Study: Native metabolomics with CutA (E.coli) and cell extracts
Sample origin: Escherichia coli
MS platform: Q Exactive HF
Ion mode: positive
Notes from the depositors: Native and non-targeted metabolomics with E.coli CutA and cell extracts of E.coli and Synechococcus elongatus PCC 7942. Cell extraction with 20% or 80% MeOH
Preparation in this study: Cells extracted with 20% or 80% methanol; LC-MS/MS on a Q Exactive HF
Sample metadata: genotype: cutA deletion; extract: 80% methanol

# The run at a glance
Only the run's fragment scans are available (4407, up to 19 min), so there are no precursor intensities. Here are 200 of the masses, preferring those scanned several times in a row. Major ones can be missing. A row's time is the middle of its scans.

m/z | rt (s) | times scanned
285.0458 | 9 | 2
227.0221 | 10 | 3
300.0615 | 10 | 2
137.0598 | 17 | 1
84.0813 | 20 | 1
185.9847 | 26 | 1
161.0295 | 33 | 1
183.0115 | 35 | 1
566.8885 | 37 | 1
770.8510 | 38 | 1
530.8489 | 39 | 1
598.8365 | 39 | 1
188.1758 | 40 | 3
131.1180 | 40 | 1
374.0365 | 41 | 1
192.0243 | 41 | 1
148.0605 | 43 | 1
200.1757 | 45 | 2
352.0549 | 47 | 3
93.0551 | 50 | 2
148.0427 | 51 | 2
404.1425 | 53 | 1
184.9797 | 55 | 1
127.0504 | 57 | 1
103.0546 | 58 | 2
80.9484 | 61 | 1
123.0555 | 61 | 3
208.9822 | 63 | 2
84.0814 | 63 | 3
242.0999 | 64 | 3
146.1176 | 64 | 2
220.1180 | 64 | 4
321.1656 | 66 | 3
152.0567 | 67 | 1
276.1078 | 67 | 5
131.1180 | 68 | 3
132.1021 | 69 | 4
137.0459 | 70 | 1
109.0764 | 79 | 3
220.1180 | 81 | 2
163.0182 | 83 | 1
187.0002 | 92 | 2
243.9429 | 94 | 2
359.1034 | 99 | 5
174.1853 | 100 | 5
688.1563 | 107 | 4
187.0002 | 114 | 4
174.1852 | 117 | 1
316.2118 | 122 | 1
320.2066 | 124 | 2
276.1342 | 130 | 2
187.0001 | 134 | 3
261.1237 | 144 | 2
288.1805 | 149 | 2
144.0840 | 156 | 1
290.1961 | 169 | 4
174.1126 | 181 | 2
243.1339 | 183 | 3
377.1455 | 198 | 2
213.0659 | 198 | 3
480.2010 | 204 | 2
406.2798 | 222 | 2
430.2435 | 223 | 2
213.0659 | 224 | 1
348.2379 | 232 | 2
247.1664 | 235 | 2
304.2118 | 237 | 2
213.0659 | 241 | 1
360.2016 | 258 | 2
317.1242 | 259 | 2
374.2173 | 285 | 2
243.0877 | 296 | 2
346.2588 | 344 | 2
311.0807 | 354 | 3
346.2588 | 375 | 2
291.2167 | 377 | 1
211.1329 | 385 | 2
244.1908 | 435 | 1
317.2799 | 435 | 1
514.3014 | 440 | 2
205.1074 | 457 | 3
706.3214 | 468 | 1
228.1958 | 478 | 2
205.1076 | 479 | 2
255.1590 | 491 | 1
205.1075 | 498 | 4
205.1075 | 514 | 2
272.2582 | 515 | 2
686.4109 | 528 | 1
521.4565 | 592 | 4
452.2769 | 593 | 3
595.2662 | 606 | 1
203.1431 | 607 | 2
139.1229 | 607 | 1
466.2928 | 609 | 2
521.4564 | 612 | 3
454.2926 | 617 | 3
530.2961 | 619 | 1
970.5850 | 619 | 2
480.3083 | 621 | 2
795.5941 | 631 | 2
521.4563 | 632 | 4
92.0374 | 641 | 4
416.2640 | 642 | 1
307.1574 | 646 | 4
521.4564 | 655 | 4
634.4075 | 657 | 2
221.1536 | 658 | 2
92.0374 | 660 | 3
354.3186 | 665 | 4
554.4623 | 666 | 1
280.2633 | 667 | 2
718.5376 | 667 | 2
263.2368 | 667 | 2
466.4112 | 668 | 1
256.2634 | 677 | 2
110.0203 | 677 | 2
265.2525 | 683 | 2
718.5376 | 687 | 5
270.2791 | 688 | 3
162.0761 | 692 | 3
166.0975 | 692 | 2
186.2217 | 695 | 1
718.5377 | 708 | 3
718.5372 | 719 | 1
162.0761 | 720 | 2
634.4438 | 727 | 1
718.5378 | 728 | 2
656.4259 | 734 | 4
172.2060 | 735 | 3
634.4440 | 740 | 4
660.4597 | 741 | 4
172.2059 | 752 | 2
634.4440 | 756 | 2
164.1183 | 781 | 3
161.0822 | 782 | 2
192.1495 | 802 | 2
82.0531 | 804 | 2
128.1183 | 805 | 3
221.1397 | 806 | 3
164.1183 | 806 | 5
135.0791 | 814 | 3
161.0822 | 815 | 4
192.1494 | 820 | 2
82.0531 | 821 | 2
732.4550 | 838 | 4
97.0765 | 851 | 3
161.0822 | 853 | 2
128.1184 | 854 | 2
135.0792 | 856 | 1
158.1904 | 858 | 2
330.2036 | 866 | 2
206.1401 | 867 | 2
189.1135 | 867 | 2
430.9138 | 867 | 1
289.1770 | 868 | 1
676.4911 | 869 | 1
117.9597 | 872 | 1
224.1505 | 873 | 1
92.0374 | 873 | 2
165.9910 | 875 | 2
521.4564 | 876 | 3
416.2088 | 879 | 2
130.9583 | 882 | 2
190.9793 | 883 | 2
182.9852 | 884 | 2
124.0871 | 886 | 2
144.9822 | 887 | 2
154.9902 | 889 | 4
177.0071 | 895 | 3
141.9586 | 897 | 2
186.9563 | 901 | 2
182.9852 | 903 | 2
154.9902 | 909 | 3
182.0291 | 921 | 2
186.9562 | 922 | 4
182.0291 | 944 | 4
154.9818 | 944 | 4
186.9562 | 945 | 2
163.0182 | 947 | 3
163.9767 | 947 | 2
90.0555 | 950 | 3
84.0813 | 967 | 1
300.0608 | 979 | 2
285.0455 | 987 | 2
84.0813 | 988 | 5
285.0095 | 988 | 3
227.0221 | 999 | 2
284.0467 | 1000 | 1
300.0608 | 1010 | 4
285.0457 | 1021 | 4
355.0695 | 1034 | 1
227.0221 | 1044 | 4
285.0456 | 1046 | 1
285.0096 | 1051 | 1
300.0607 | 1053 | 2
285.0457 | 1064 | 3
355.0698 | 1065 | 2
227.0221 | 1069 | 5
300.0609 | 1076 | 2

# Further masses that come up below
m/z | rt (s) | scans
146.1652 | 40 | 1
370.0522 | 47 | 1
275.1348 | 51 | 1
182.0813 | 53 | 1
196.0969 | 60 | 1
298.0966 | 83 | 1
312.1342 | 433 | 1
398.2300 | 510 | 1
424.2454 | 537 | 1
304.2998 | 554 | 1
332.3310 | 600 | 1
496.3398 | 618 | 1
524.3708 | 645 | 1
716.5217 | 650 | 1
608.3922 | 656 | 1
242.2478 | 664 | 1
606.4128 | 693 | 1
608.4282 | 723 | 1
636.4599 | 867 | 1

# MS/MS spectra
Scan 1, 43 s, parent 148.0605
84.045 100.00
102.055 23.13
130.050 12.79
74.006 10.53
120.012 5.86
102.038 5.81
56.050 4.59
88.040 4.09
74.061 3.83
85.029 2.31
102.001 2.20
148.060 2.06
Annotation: Level 2: glutamic acid | C5H9NO4 | [M+H]+ | NC(CCC(=O)O)C(=O)O.
Peak formulas, by exact mass:
  148.060: C5H10NO4+ (precursor)
  130.050: C5H8NO3+ (H2O lost)
  102.055: C4H8NO2+ (CH2O2 lost)
  85.029: C4H5O2+ (CH5NO2 lost)
  84.045: C4H6NO+ (CH2O2 + H2O lost)
  56.050: C3H6N+ (C2H4O4 lost)

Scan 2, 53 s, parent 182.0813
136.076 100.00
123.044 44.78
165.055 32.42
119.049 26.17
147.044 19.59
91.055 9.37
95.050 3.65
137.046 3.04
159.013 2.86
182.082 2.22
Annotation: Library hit: Tyrosine; C9H11NO3; [M+H]+; NC(Cc1ccc(O)cc1)C(=O)O.
Peak formulas, by exact mass:
  182.082: C9H12NO3+ (precursor)
  165.055: C9H9O3+ (NH3 lost)
  147.044: C9H7O2+ (H2O + NH3 lost)
  136.076: C8H10NO+ (CH2O2 lost)
  123.044: C7H7O2+ (C2H5NO lost)
  119.049: C8H7O+ (CH5NO2 lost)
  95.050: C6H7O+ (C3H5NO2 lost)
  91.055: C7H7+ (C2H5NO3 lost)

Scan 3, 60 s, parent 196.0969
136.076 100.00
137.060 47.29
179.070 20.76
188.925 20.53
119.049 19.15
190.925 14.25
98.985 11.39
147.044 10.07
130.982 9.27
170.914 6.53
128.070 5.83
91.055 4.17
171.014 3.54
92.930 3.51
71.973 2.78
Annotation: [M+H]+ of C10H13NO3; best candidate, uncertain: Tyrosine methyl ester, COC(=O)C(N)Cc1ccc(O)cc1.
Chance of each structure for C10H13NO3 [M+H]+:
  Tyrosine methyl ester, COC(=O)C(N)Cc1ccc(O)cc1 0.56
  methyl 2-amino-3-(2-hydroxyphenyl)propanoate, COC(=O)C(N)Cc1ccccc1O 0.03
  not listed 0.41
Peak formulas, by exact mass:
  179.070: C10H11O3+ (NH3 lost)
  147.044: C9H7O2+
  137.060: C8H9O2+ (C2H5NO lost)
  136.076: C8H10NO+ (C2H4O2 lost)
  128.070: C6H10NO2+ (C4H4O lost)
  119.049: C8H7O+ (C2H7NO2 lost)
  91.055: C7H7+

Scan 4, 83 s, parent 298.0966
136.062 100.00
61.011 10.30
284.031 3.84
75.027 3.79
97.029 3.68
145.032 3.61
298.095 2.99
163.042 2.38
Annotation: 5'-methylthioadenosine, C11H15N5O3S, [M+H]+, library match (level 2). SMILES CSCC1OC(n2cnc3c(N)ncnc32)C(O)C1O.
Peak formulas, by exact mass:
  298.095: C11H16N5O3S+ (precursor)
  163.042: C6H11O3S+ from *C1OC(CSC)C(O)C1O
  145.032: C6H9O2S+
  136.062: C5H6N5+ protonated adenine
  97.029: C5H5O2+
  75.027: C3H7S+
  61.011: C2H5S+

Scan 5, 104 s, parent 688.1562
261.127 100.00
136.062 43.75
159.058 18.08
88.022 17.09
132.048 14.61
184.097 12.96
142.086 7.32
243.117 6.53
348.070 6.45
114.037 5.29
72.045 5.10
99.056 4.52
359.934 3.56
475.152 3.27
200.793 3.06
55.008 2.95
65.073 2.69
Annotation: C21H35N7O13P2S, seen as [M+H]+; assigned to 3'-Dephosphocoenzyme A, CC(C)(COP(=O)(O)OP(=O)(O)OCC1OC(n2cnc3c(N)ncnc32)C(O)C1O)C(O)C(=O)NCCC(=O)NCCS.
Chance of each structure for C21H35N7O13P2S [M+H]+:
  3'-Dephosphocoenzyme A, CC(C)(COP(=O)(O)OP(=O)(O)OCC1OC(n2cnc3c(N)ncnc32)C(O)C1O)C(O)C(=O)NCCC(=O)NCCS 0.98
  not listed 0.02
Peak formulas, by exact mass:
  159.058: C6H11N2OS+
  136.062: C5H6N5+ protonated adenine
  132.048: C5H10NOS+ from *CCC(=O)NCCS
  114.037: C5H8NS+
  99.056: C4H7N2O+
  88.022: C3H6NS+
  72.045: C3H6NO+

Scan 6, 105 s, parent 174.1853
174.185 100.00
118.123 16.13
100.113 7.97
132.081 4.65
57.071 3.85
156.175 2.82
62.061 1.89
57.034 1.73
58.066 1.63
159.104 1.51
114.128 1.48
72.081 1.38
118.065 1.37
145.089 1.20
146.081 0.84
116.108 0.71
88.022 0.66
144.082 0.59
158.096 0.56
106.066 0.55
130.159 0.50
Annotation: [M+H]+ of C10H23NO, probably 2-(dibutylamino)ethanol, CCCCN(CCO)CCCC.
Chance of each structure for C10H23NO [M+H]+:
  2-(dibutylamino)ethanol, CCCCN(CCO)CCCC 0.81
  not listed 0.19
Peak formulas, by exact mass:
  174.185: C10H24NO+ (precursor)
  156.175: C10H22N+ (H2O lost)
  118.123: C6H16NO+ from *N(CCO)CCCC
  116.108: C6H14NO+ from *N(CCO)CCCC
  114.128: C7H16N+ (C3H8O lost)
  100.113: C6H14N+ (C4H10O lost)
  72.081: C4H10N+
  62.061: C2H8NO+
  58.066: C3H8N+
  57.071: C4H9+ from *CCCC
  57.034: C3H5O+

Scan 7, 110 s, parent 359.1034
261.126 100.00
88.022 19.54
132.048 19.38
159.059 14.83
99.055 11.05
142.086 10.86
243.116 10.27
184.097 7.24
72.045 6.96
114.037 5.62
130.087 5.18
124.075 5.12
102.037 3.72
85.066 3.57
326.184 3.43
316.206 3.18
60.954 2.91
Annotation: [M+H]+ of C11H23N2O7PS, probably Phosphopantetheine, CC(C)(COP(=O)(O)O)C(O)C(=O)NCCC(=O)NCCS.
Chance of each structure for C11H23N2O7PS [M+H]+:
  Phosphopantetheine, CC(C)(COP(=O)(O)O)C(O)C(=O)NCCC(=O)NCCS 0.80
  not listed 0.20
Peak formulas, by exact mass:
  261.126: C11H21N2O3S+ from *CC(C)(C)C(O)C(=O)NCCC(=O)NCCS
  184.097: C9H14NO3+
  159.059: C6H11N2OS+
  142.086: C7H12NO2+
  132.048: C5H10NOS+ from *CCC(=O)NCCS
  130.087: C6H12NO2+
  124.075: C7H10NO+
  114.037: C5H8NS+
  99.055: C4H7N2O+
  88.022: C3H6NS+
  72.045: C3H6NO+

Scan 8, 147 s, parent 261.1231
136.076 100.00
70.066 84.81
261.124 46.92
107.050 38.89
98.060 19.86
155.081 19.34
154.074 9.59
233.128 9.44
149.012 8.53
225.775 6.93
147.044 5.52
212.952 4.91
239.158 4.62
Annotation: C14H16N2O3, seen as [M+H]+. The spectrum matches cyclo(tyrosyl-prolyl), O=C1C(Cc2ccc(O)cc2)N=C(O)C2CCCN12 (MSI level 2).
Peak formulas, by exact mass:
  261.124: C14H17N2O3+ (precursor)
  233.128: C13H17N2O2+ (CO lost)
  155.081: C7H11N2O2+ from *C1N=C(O)C2CCCN2C1=O
  147.044: C9H7O2+
  136.076: C8H10NO+ tyrosine immonium
  107.050: C7H7O+ hydroxybenzyl
  98.060: C5H8NO+
  70.066: C4H8N+ pyrrolinium (proline/pyrrolidine immonium)

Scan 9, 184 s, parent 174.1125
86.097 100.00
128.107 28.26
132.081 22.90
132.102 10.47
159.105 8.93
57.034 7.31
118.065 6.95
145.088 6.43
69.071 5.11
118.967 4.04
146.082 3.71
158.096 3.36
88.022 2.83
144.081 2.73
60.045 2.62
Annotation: [M+H]+ of C8H15NO3; a weak lead is N-acetyl-l-leucine, CC(=O)NC(CC(C)C)C(=O)O or something close to it.
Peak formulas, by exact mass:
  132.102: C6H14NO2+ (C2H2O lost)
  128.107: C7H14NO+ (CH2O2 lost)
  86.097: C5H12N+ (C3H4O3 lost)
  69.071: C5H9+
  57.034: C3H5O+

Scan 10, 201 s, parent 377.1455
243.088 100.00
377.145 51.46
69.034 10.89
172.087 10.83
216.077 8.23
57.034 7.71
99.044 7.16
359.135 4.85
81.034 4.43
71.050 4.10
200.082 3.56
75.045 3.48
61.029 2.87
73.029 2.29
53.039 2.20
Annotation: Level 2: Riboflavin | C17H20N4O6 | [M+H]+ | c12nc3cc(C)c(C)cc3n(CC(O)C(O)C(O)CO)c-1nc(=O)[nH]c2=O.
Peak formulas, by exact mass:
  377.145: C17H21N4O6+ (precursor)
  359.135: C17H19N4O5+ (H2O lost)
  216.077: C11H10N3O2+
  200.082: C11H10N3O+
  172.087: C10H10N3+
  99.044: C5H7O2+
  81.034: C5H5O+
  75.045: C3H7O2+
  73.029: C3H5O2+
  71.050: C4H7O+
  69.034: C4H5O+
  61.029: C2H5O2+
  57.034: C3H5O+

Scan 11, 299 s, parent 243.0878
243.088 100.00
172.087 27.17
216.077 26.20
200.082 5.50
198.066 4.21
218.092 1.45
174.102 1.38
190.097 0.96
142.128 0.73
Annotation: C12H10N4O2, seen as [M+H]+. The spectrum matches lumichrome, c12cc(C)c(C)cc1nc1nc(O)nc(O)c1n2 (MSI level 2).
Peak formulas, by exact mass:
  243.088: C12H11N4O2+ (precursor)
  216.077: C11H10N3O2+ (HCN lost)
  200.082: C11H10N3O+ (HNCO lost)
  198.066: C11H8N3O+ (CH3NO lost)
  172.087: C10H10N3+ (C2HNO2 lost)

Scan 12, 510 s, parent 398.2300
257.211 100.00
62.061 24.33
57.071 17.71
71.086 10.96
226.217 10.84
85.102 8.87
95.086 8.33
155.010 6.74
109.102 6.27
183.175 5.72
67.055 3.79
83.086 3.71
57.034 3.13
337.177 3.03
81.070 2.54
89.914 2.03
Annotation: LPE 12:0, C17H36NO7P, [M+H]+; lysophosphatidylethanolamine by its class-specific fragments.
Peak formulas, by exact mass:
  257.211: C15H29O3+
  226.217: C14H28NO+
  183.175: C12H23O+
  155.010: C3H8O5P+
  109.102: C8H13+
  95.086: C7H11+
  85.102: C6H13+
  71.086: C5H11+
  62.061: C2H8NO+
  57.071: C4H9+

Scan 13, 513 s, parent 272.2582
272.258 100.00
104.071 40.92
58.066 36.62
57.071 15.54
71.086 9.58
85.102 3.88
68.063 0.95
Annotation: Likely 2-(Dodecyldimethylammonio)acetate, CCCCCCCCCCCC[N+](C)(C)CC(=O)[O-] or a close isomer (C16H33NO2, [M+H]+).
Peak formulas, by exact mass:
  272.258: C16H34NO2+ (precursor)
  104.071: C4H10NO2+
  85.102: C6H13+
  71.086: C5H11+
  58.066: C3H8N+
  57.071: C4H9+

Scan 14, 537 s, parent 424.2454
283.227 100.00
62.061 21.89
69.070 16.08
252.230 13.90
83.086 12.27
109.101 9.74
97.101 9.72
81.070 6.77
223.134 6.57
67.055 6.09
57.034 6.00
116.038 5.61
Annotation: Level 3: LPE 14:1 | C19H38NO7P | [M+H]+.
Peak formulas, by exact mass:
  283.227: C17H31O3+
  223.134: C13H19O3+
  109.101: C8H13+
  97.101: C7H13+
  83.086: C6H11+
  81.070: C6H9+
  69.070: C5H9+
  67.055: C5H7+
  62.061: C2H8NO+
  57.034: C3H5O+

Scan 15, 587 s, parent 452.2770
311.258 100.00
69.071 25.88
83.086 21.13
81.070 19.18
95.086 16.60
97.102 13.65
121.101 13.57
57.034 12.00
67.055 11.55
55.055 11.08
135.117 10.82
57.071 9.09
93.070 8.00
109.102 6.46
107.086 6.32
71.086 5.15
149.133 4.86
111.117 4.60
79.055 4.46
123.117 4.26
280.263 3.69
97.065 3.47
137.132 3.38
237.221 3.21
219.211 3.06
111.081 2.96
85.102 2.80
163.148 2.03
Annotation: LPE 16:1, C21H42NO7P, [M+H]+; lysophosphatidylethanolamine by its class-specific fragments.
Peak formulas, by exact mass:
  149.133: C11H17+
  135.117: C10H15+
  123.117: C9H15+
  121.101: C9H13+
  111.117: C8H15+
  109.102: C8H13+
  107.086: C8H11+
  97.102: C7H13+
  95.086: C7H11+
  93.070: C7H9+
  83.086: C6H11+
  81.070: C6H9+
  79.055: C6H7+
  71.086: C5H11+
  69.071: C5H9+
  67.055: C5H7+
  57.071: C4H9+
  57.034: C3H5O+
  55.055: C4H7+

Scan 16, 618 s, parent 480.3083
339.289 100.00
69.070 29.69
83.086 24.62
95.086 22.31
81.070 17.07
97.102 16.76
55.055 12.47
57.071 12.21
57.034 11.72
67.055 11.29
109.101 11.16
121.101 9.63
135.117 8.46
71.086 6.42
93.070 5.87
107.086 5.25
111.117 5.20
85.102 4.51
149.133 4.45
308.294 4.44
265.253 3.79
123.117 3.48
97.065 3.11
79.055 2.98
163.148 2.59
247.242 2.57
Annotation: LPE 18:1, C23H46NO7P, [M+H]+; lysophosphatidylethanolamine by its class-specific fragments.
Peak formulas, by exact mass:
  149.133: C11H17+
  135.117: C10H15+
  121.101: C9H13+
  111.117: C8H15+
  109.101: C8H13+
  107.086: C8H11+
  97.102: C7H13+
  95.086: C7H11+
  93.070: C7H9+
  85.102: C6H13+
  83.086: C6H11+
  81.070: C6H9+
  71.086: C5H11+
  69.070: C5H9+
  67.055: C5H7+
  57.071: C4H9+
  57.034: C3H5O+
  55.055: C4H7+

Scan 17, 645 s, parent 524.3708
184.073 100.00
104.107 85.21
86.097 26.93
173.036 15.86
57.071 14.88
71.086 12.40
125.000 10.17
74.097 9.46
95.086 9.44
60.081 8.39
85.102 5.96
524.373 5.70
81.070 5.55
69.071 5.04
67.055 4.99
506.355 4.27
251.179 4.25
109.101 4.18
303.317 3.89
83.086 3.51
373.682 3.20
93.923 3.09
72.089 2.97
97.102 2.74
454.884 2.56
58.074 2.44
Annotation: Lipid: LPC 18:0 (C26H54NO7P, [M+H]+).
Peak formulas, by exact mass:
  524.373: C26H55NO7P+ (precursor)
  251.179: C12H28O3P+
  184.073: C5H15NO4P+
  173.036: C7H10O3P+
  125.000: C2H6O4P+
  109.101: C8H13+
  104.107: C5H14NO+
  95.086: C7H11+
  86.097: C5H12N+
  85.102: C6H13+
  81.070: C6H9+
  74.097: C4H12N+
  71.086: C5H11+
  69.071: C5H9+
  67.055: C5H7+
  60.081: C3H10N+
  57.071: C4H9+

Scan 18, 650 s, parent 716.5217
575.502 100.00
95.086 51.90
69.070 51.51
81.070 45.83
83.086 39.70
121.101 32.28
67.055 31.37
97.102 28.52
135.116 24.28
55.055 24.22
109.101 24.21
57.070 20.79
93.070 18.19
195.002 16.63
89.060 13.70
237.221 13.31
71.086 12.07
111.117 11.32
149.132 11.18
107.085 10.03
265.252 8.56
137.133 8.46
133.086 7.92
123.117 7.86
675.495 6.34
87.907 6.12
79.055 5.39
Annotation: Lipid: PE 34:2 (C39H74NO8P, [M+H]+).
Peak formulas, by exact mass:
  237.221: C16H29O+
  149.132: C11H17+
  137.133: C10H17+
  135.116: C10H15+
  123.117: C9H15+
  121.101: C9H13+
  111.117: C8H15+
  109.101: C8H13+
  107.085: C8H11+
  97.102: C7H13+
  95.086: C7H11+
  93.070: C7H9+
  83.086: C6H11+
  81.070: C6H9+
  79.055: C6H7+
  71.086: C5H11+
  69.070: C5H9+
  67.055: C5H7+
  57.070: C4H9+
  55.055: C4H7+

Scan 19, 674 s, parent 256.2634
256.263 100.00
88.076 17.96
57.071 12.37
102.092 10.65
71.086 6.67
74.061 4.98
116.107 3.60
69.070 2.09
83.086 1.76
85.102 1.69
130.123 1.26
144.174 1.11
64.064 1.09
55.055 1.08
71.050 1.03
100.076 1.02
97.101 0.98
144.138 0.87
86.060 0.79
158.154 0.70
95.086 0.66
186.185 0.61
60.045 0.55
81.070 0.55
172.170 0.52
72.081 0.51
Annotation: Likely Palmitamide, CCCCCCCCCCCCCCCC(N)=O or a close isomer (C16H33NO, [M+H]+). Class: Fatty Acyls.
Peak formulas, by exact mass:
  256.263: C16H34NO+ (precursor)
  144.174: C9H22N+
  144.138: C8H18NO+
  130.123: C7H16NO+
  116.107: C6H14NO+
  102.092: C5H12NO+
  100.076: C5H10NO+
  97.101: C7H13+
  88.076: C4H10NO+
  86.060: C4H8NO+
  85.102: C6H13+
  83.086: C6H11+
  74.061: C3H8NO+
  71.086: C5H11+
  71.050: C4H7O+
  69.070: C5H9+
  57.071: C4H9+
  55.055: C4H7+

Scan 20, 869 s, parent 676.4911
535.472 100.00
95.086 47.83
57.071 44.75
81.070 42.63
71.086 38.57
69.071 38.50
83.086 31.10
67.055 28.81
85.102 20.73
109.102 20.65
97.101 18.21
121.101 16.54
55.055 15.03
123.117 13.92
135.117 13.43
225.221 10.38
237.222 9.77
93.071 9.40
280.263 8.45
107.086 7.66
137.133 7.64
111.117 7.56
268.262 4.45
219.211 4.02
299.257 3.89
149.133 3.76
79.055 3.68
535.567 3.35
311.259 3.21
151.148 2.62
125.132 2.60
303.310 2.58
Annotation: [M+H]+ of PE 31:1, C36H70NO8P (rule-based lipid annotation).
Peak formulas, by exact mass:
  237.222: C16H29O+
  219.211: C16H27+
  137.133: C10H17+
  135.117: C10H15+
  123.117: C9H15+
  121.101: C9H13+
  111.117: C8H15+
  109.102: C8H13+
  107.086: C8H11+
  97.101: C7H13+
  95.086: C7H11+
  93.071: C7H9+
  85.102: C6H13+
  83.086: C6H11+
  81.070: C6H9+
  71.086: C5H11+
  69.071: C5H9+
  67.055: C5H7+
  57.071: C4H9+
  55.055: C4H7+

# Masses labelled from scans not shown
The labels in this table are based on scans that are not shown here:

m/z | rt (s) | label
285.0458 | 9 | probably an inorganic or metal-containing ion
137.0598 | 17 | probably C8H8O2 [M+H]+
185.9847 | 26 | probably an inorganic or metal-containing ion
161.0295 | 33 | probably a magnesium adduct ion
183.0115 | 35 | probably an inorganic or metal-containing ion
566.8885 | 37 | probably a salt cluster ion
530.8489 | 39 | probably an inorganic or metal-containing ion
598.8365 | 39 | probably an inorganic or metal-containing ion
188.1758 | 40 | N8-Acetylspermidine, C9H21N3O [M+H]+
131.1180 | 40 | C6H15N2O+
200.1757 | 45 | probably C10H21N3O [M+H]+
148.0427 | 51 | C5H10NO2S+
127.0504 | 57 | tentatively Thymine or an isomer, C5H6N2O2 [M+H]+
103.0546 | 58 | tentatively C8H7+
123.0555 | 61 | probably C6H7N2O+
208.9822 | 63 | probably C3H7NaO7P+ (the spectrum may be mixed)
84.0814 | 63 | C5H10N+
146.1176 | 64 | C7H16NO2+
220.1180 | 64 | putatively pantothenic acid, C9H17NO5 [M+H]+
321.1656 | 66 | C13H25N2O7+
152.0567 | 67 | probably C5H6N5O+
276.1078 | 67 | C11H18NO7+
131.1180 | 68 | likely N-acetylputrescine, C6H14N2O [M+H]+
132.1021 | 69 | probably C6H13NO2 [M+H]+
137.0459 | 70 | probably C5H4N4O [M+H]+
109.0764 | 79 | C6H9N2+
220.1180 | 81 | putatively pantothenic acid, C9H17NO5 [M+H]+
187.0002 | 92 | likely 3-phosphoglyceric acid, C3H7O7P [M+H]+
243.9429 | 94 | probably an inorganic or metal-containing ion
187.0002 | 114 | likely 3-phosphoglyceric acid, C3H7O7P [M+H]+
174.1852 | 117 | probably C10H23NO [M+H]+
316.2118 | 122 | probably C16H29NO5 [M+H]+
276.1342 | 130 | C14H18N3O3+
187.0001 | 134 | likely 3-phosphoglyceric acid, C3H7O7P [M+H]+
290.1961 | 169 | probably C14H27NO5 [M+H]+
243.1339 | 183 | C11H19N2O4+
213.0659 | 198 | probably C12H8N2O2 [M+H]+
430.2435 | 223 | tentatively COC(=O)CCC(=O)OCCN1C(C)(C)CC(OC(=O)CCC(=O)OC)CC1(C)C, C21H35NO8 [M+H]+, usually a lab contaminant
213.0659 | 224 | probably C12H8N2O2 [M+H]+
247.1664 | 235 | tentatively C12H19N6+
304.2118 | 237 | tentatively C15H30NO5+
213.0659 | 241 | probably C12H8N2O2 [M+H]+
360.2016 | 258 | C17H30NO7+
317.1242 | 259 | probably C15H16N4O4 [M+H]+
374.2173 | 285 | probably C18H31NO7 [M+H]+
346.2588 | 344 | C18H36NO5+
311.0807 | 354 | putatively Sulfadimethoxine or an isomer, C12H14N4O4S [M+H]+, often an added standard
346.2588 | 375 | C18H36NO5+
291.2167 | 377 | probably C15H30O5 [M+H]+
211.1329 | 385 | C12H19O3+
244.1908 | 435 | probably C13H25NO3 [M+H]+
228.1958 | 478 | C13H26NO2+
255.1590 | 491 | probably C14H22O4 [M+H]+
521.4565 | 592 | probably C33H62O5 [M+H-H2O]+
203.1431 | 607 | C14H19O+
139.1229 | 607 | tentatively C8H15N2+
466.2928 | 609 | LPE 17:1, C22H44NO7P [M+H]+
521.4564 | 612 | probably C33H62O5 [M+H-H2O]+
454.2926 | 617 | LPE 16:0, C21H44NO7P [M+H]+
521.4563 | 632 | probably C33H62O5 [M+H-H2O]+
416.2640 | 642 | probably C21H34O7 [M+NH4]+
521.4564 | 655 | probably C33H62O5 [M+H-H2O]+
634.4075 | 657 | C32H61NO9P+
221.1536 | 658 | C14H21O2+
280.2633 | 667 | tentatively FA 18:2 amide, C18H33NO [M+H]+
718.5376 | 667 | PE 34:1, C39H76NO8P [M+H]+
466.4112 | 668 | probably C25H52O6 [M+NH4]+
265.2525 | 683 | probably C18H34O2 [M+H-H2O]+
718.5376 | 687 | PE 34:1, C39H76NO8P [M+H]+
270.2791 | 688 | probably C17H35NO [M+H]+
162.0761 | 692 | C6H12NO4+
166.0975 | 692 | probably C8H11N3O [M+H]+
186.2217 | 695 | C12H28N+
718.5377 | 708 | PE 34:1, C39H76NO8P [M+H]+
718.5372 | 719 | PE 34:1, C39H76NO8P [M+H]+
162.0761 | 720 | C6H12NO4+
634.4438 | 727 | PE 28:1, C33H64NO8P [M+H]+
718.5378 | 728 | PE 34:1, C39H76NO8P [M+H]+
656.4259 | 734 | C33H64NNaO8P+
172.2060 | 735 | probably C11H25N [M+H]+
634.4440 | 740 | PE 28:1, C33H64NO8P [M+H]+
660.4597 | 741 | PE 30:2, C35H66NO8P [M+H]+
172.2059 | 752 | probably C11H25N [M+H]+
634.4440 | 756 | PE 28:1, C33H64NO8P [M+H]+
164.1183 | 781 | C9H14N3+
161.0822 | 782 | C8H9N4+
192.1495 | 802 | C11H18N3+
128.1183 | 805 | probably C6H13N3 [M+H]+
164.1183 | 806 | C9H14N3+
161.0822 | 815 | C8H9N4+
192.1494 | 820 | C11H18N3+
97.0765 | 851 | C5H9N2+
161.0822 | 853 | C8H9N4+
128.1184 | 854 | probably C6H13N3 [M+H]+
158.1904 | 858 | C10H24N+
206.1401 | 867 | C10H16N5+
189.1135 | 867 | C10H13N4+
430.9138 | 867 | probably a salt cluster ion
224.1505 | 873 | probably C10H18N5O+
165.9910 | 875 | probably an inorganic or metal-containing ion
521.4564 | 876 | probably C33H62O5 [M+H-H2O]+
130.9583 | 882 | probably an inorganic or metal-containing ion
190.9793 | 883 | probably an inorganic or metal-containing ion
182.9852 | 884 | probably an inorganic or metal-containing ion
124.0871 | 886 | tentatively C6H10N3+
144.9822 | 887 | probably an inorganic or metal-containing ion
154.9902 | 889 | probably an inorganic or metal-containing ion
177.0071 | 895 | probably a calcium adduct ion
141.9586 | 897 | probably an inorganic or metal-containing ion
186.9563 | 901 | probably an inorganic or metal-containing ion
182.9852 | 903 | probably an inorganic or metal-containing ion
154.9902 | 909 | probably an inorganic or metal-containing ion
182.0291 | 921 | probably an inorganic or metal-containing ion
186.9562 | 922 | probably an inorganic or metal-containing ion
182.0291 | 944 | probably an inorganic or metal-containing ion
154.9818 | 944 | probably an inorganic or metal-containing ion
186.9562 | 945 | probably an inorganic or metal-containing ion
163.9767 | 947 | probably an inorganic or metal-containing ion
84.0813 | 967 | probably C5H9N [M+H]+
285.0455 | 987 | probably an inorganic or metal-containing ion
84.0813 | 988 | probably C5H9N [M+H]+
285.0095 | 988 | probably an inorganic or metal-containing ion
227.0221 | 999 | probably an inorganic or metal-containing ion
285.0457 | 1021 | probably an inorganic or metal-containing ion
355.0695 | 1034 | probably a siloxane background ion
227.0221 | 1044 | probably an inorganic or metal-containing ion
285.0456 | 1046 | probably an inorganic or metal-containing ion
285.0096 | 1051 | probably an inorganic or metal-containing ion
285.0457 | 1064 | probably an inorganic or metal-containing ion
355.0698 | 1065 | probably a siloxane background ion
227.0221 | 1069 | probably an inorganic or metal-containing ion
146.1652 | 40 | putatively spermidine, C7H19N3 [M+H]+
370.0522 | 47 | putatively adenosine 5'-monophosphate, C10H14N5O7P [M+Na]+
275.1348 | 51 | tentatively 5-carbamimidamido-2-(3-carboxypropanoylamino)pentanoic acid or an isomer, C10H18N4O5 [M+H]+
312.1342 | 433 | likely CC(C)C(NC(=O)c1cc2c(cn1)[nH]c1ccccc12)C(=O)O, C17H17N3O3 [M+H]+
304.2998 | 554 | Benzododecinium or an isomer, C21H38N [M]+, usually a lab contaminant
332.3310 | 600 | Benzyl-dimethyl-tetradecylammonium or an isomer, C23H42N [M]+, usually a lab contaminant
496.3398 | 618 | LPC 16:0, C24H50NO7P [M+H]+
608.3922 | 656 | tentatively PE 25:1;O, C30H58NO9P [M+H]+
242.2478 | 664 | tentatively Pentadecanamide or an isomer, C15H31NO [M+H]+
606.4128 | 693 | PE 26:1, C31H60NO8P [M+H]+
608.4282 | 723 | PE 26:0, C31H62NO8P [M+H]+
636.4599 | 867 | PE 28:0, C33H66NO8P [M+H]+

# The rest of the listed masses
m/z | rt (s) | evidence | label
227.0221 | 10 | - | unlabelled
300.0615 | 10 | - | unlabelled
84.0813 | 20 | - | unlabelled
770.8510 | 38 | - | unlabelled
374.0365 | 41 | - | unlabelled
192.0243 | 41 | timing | probably [M+2Na-H]+ of the molecule that gives 148.0605 (putatively glutamic acid)
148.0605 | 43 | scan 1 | putatively glutamic acid, C5H9NO4 [M+H]+
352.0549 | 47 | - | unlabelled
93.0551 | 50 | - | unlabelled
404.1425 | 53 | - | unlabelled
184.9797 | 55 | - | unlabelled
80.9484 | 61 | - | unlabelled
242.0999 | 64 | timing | probably [M+Na]+ of the molecule that gives 220.1180 (putatively pantothenic acid)
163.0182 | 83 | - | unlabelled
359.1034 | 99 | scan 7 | likely Phosphopantetheine, C11H23N2O7PS [M+H]+
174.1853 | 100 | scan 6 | likely 2-(dibutylamino)ethanol, C10H23NO [M+H]+, usually a lab contaminant
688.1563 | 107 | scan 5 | 3'-Dephosphocoenzyme A, C21H35N7O13P2S [M+H]+
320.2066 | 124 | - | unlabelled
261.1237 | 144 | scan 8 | putatively cyclo(tyrosyl-prolyl), C14H16N2O3 [M+H]+
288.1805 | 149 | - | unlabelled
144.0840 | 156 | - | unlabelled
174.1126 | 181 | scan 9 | tentatively N-acetyl-l-leucine or an isomer, C8H15NO3 [M+H]+
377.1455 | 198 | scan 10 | putatively Riboflavin, C17H20N4O6 [M+H]+
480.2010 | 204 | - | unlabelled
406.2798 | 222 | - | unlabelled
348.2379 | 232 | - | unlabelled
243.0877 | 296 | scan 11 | putatively lumichrome, C12H10N4O2 [M+H]+
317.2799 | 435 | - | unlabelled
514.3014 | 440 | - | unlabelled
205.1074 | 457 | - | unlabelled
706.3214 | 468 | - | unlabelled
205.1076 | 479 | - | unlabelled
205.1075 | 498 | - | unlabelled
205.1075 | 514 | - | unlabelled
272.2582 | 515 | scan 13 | likely 2-(Dodecyldimethylammonio)acetate or an isomer, C16H33NO2 [M+H]+, usually a lab contaminant
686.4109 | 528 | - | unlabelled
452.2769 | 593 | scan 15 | LPE 16:1, C21H42NO7P [M+H]+
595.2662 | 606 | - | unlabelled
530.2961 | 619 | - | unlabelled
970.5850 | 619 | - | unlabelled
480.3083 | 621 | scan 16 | LPE 18:1, C23H46NO7P [M+H]+
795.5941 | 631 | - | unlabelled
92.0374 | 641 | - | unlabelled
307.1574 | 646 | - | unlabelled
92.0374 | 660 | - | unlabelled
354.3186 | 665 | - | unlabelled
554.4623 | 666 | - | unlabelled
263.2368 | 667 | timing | probably [M+H-NH3]+ of the molecule that gives 280.2633 (tentatively FA 18:2 amide)
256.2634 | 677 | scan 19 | likely Palmitamide or an isomer, C16H33NO [M+H]+, usually a lab contaminant
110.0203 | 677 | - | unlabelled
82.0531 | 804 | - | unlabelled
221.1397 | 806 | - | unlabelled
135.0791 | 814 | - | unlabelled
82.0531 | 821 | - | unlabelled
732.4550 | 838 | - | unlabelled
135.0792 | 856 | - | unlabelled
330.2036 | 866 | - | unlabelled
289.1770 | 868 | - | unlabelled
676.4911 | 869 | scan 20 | PE 31:1, C36H70NO8P [M+H]+
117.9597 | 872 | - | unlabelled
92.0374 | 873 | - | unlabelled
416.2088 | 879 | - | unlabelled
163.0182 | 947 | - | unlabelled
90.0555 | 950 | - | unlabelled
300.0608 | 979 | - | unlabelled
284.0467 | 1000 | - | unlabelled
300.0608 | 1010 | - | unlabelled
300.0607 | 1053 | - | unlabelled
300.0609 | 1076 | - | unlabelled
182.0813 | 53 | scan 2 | putatively Tyrosine, C9H11NO3 [M+H]+
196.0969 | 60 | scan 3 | tentatively Tyrosine methyl ester, C10H13NO3 [M+H]+
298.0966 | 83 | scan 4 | putatively 5'-methylthioadenosine, C11H15N5O3S [M+H]+
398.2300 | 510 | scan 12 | LPE 12:0, C17H36NO7P [M+H]+
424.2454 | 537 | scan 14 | LPE 14:1, C19H38NO7P [M+H]+
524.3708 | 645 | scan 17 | LPC 18:0, C26H54NO7P [M+H]+
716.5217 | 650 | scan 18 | PE 34:2, C39H74NO8P [M+H]+

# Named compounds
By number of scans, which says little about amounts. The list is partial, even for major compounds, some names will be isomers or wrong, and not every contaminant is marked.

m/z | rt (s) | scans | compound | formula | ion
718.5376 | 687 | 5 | PE 34:1 | C39H76NO8P | [M+H]+
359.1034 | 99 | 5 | likely Phosphopantetheine | C11H23N2O7PS | [M+H]+
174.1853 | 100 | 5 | likely 2-(dibutylamino)ethanol, usually a lab contaminant | C10H23NO | [M+H]+
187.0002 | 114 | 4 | likely 3-phosphoglyceric acid | C3H7O7P | [M+H]+
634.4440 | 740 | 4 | PE 28:1 | C33H64NO8P | [M+H]+
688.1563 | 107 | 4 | 3'-Dephosphocoenzyme A | C21H35N7O13P2S | [M+H]+
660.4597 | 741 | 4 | PE 30:2 | C35H66NO8P | [M+H]+
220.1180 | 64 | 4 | putatively pantothenic acid | C9H17NO5 | [M+H]+
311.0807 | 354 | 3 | putatively Sulfadimethoxine or an isomer, often an added standard | C12H14N4O4S | [M+H]+
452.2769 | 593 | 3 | LPE 16:1 | C21H42NO7P | [M+H]+
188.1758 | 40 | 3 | N8-Acetylspermidine | C9H21N3O | [M+H]+
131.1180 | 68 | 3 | likely N-acetylputrescine | C6H14N2O | [M+H]+
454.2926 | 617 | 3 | LPE 16:0 | C21H44NO7P | [M+H]+
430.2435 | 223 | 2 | tentatively COC(=O)CCC(=O)OCCN1C(C)(C)CC(OC(=O)CCC(=O)OC)CC1(C)C, usually a lab contaminant | C21H35NO8 | [M+H]+
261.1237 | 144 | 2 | putatively cyclo(tyrosyl-prolyl) | C14H16N2O3 | [M+H]+
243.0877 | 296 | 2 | putatively lumichrome | C12H10N4O2 | [M+H]+
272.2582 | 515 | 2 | likely 2-(Dodecyldimethylammonio)acetate or an isomer, usually a lab contaminant | C16H33NO2 | [M+H]+
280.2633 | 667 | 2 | tentatively FA 18:2 amide | C18H33NO | [M+H]+
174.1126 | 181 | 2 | tentatively N-acetyl-l-leucine or an isomer | C8H15NO3 | [M+H]+
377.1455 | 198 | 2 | putatively Riboflavin | C17H20N4O6 | [M+H]+
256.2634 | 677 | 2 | likely Palmitamide or an isomer, usually a lab contaminant | C16H33NO | [M+H]+
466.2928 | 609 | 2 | LPE 17:1 | C22H44NO7P | [M+H]+
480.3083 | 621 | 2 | LPE 18:1 | C23H46NO7P | [M+H]+
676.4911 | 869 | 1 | PE 31:1 | C36H70NO8P | [M+H]+
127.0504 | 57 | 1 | tentatively Thymine or an isomer | C5H6N2O2 | [M+H]+
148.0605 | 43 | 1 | putatively glutamic acid | C5H9NO4 | [M+H]+
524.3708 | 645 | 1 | LPC 18:0 | C26H54NO7P | [M+H]+
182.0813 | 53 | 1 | putatively Tyrosine | C9H11NO3 | [M+H]+
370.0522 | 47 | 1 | putatively adenosine 5'-monophosphate | C10H14N5O7P | [M+Na]+
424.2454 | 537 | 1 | LPE 14:1 | C19H38NO7P | [M+H]+
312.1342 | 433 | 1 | likely CC(C)C(NC(=O)c1cc2c(cn1)[nH]c1ccccc12)C(=O)O | C17H17N3O3 | [M+H]+
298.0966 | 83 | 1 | putatively 5'-methylthioadenosine | C11H15N5O3S | [M+H]+
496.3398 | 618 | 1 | LPC 16:0 | C24H50NO7P | [M+H]+
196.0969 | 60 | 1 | tentatively Tyrosine methyl ester | C10H13NO3 | [M+H]+
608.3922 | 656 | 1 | tentatively PE 25:1;O | C30H58NO9P | [M+H]+
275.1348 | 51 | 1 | tentatively 5-carbamimidamido-2-(3-carboxypropanoylamino)pentanoic acid or an isomer | C10H18N4O5 | [M+H]+
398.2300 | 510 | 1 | LPE 12:0 | C17H36NO7P | [M+H]+
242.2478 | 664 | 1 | tentatively Pentadecanamide or an isomer | C15H31NO | [M+H]+
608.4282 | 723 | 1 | PE 26:0 | C31H62NO8P | [M+H]+
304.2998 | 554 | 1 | Benzododecinium or an isomer, usually a lab contaminant | C21H38N | [M]+
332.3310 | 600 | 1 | Benzyl-dimethyl-tetradecylammonium or an isomer, usually a lab contaminant | C23H42N | [M]+
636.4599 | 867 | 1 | PE 28:0 | C33H66NO8P | [M+H]+
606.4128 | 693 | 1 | PE 26:1 | C31H60NO8P | [M+H]+
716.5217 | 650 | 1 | PE 34:2 | C39H74NO8P | [M+H]+
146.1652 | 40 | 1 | putatively spermidine | C7H19N3 | [M+H]+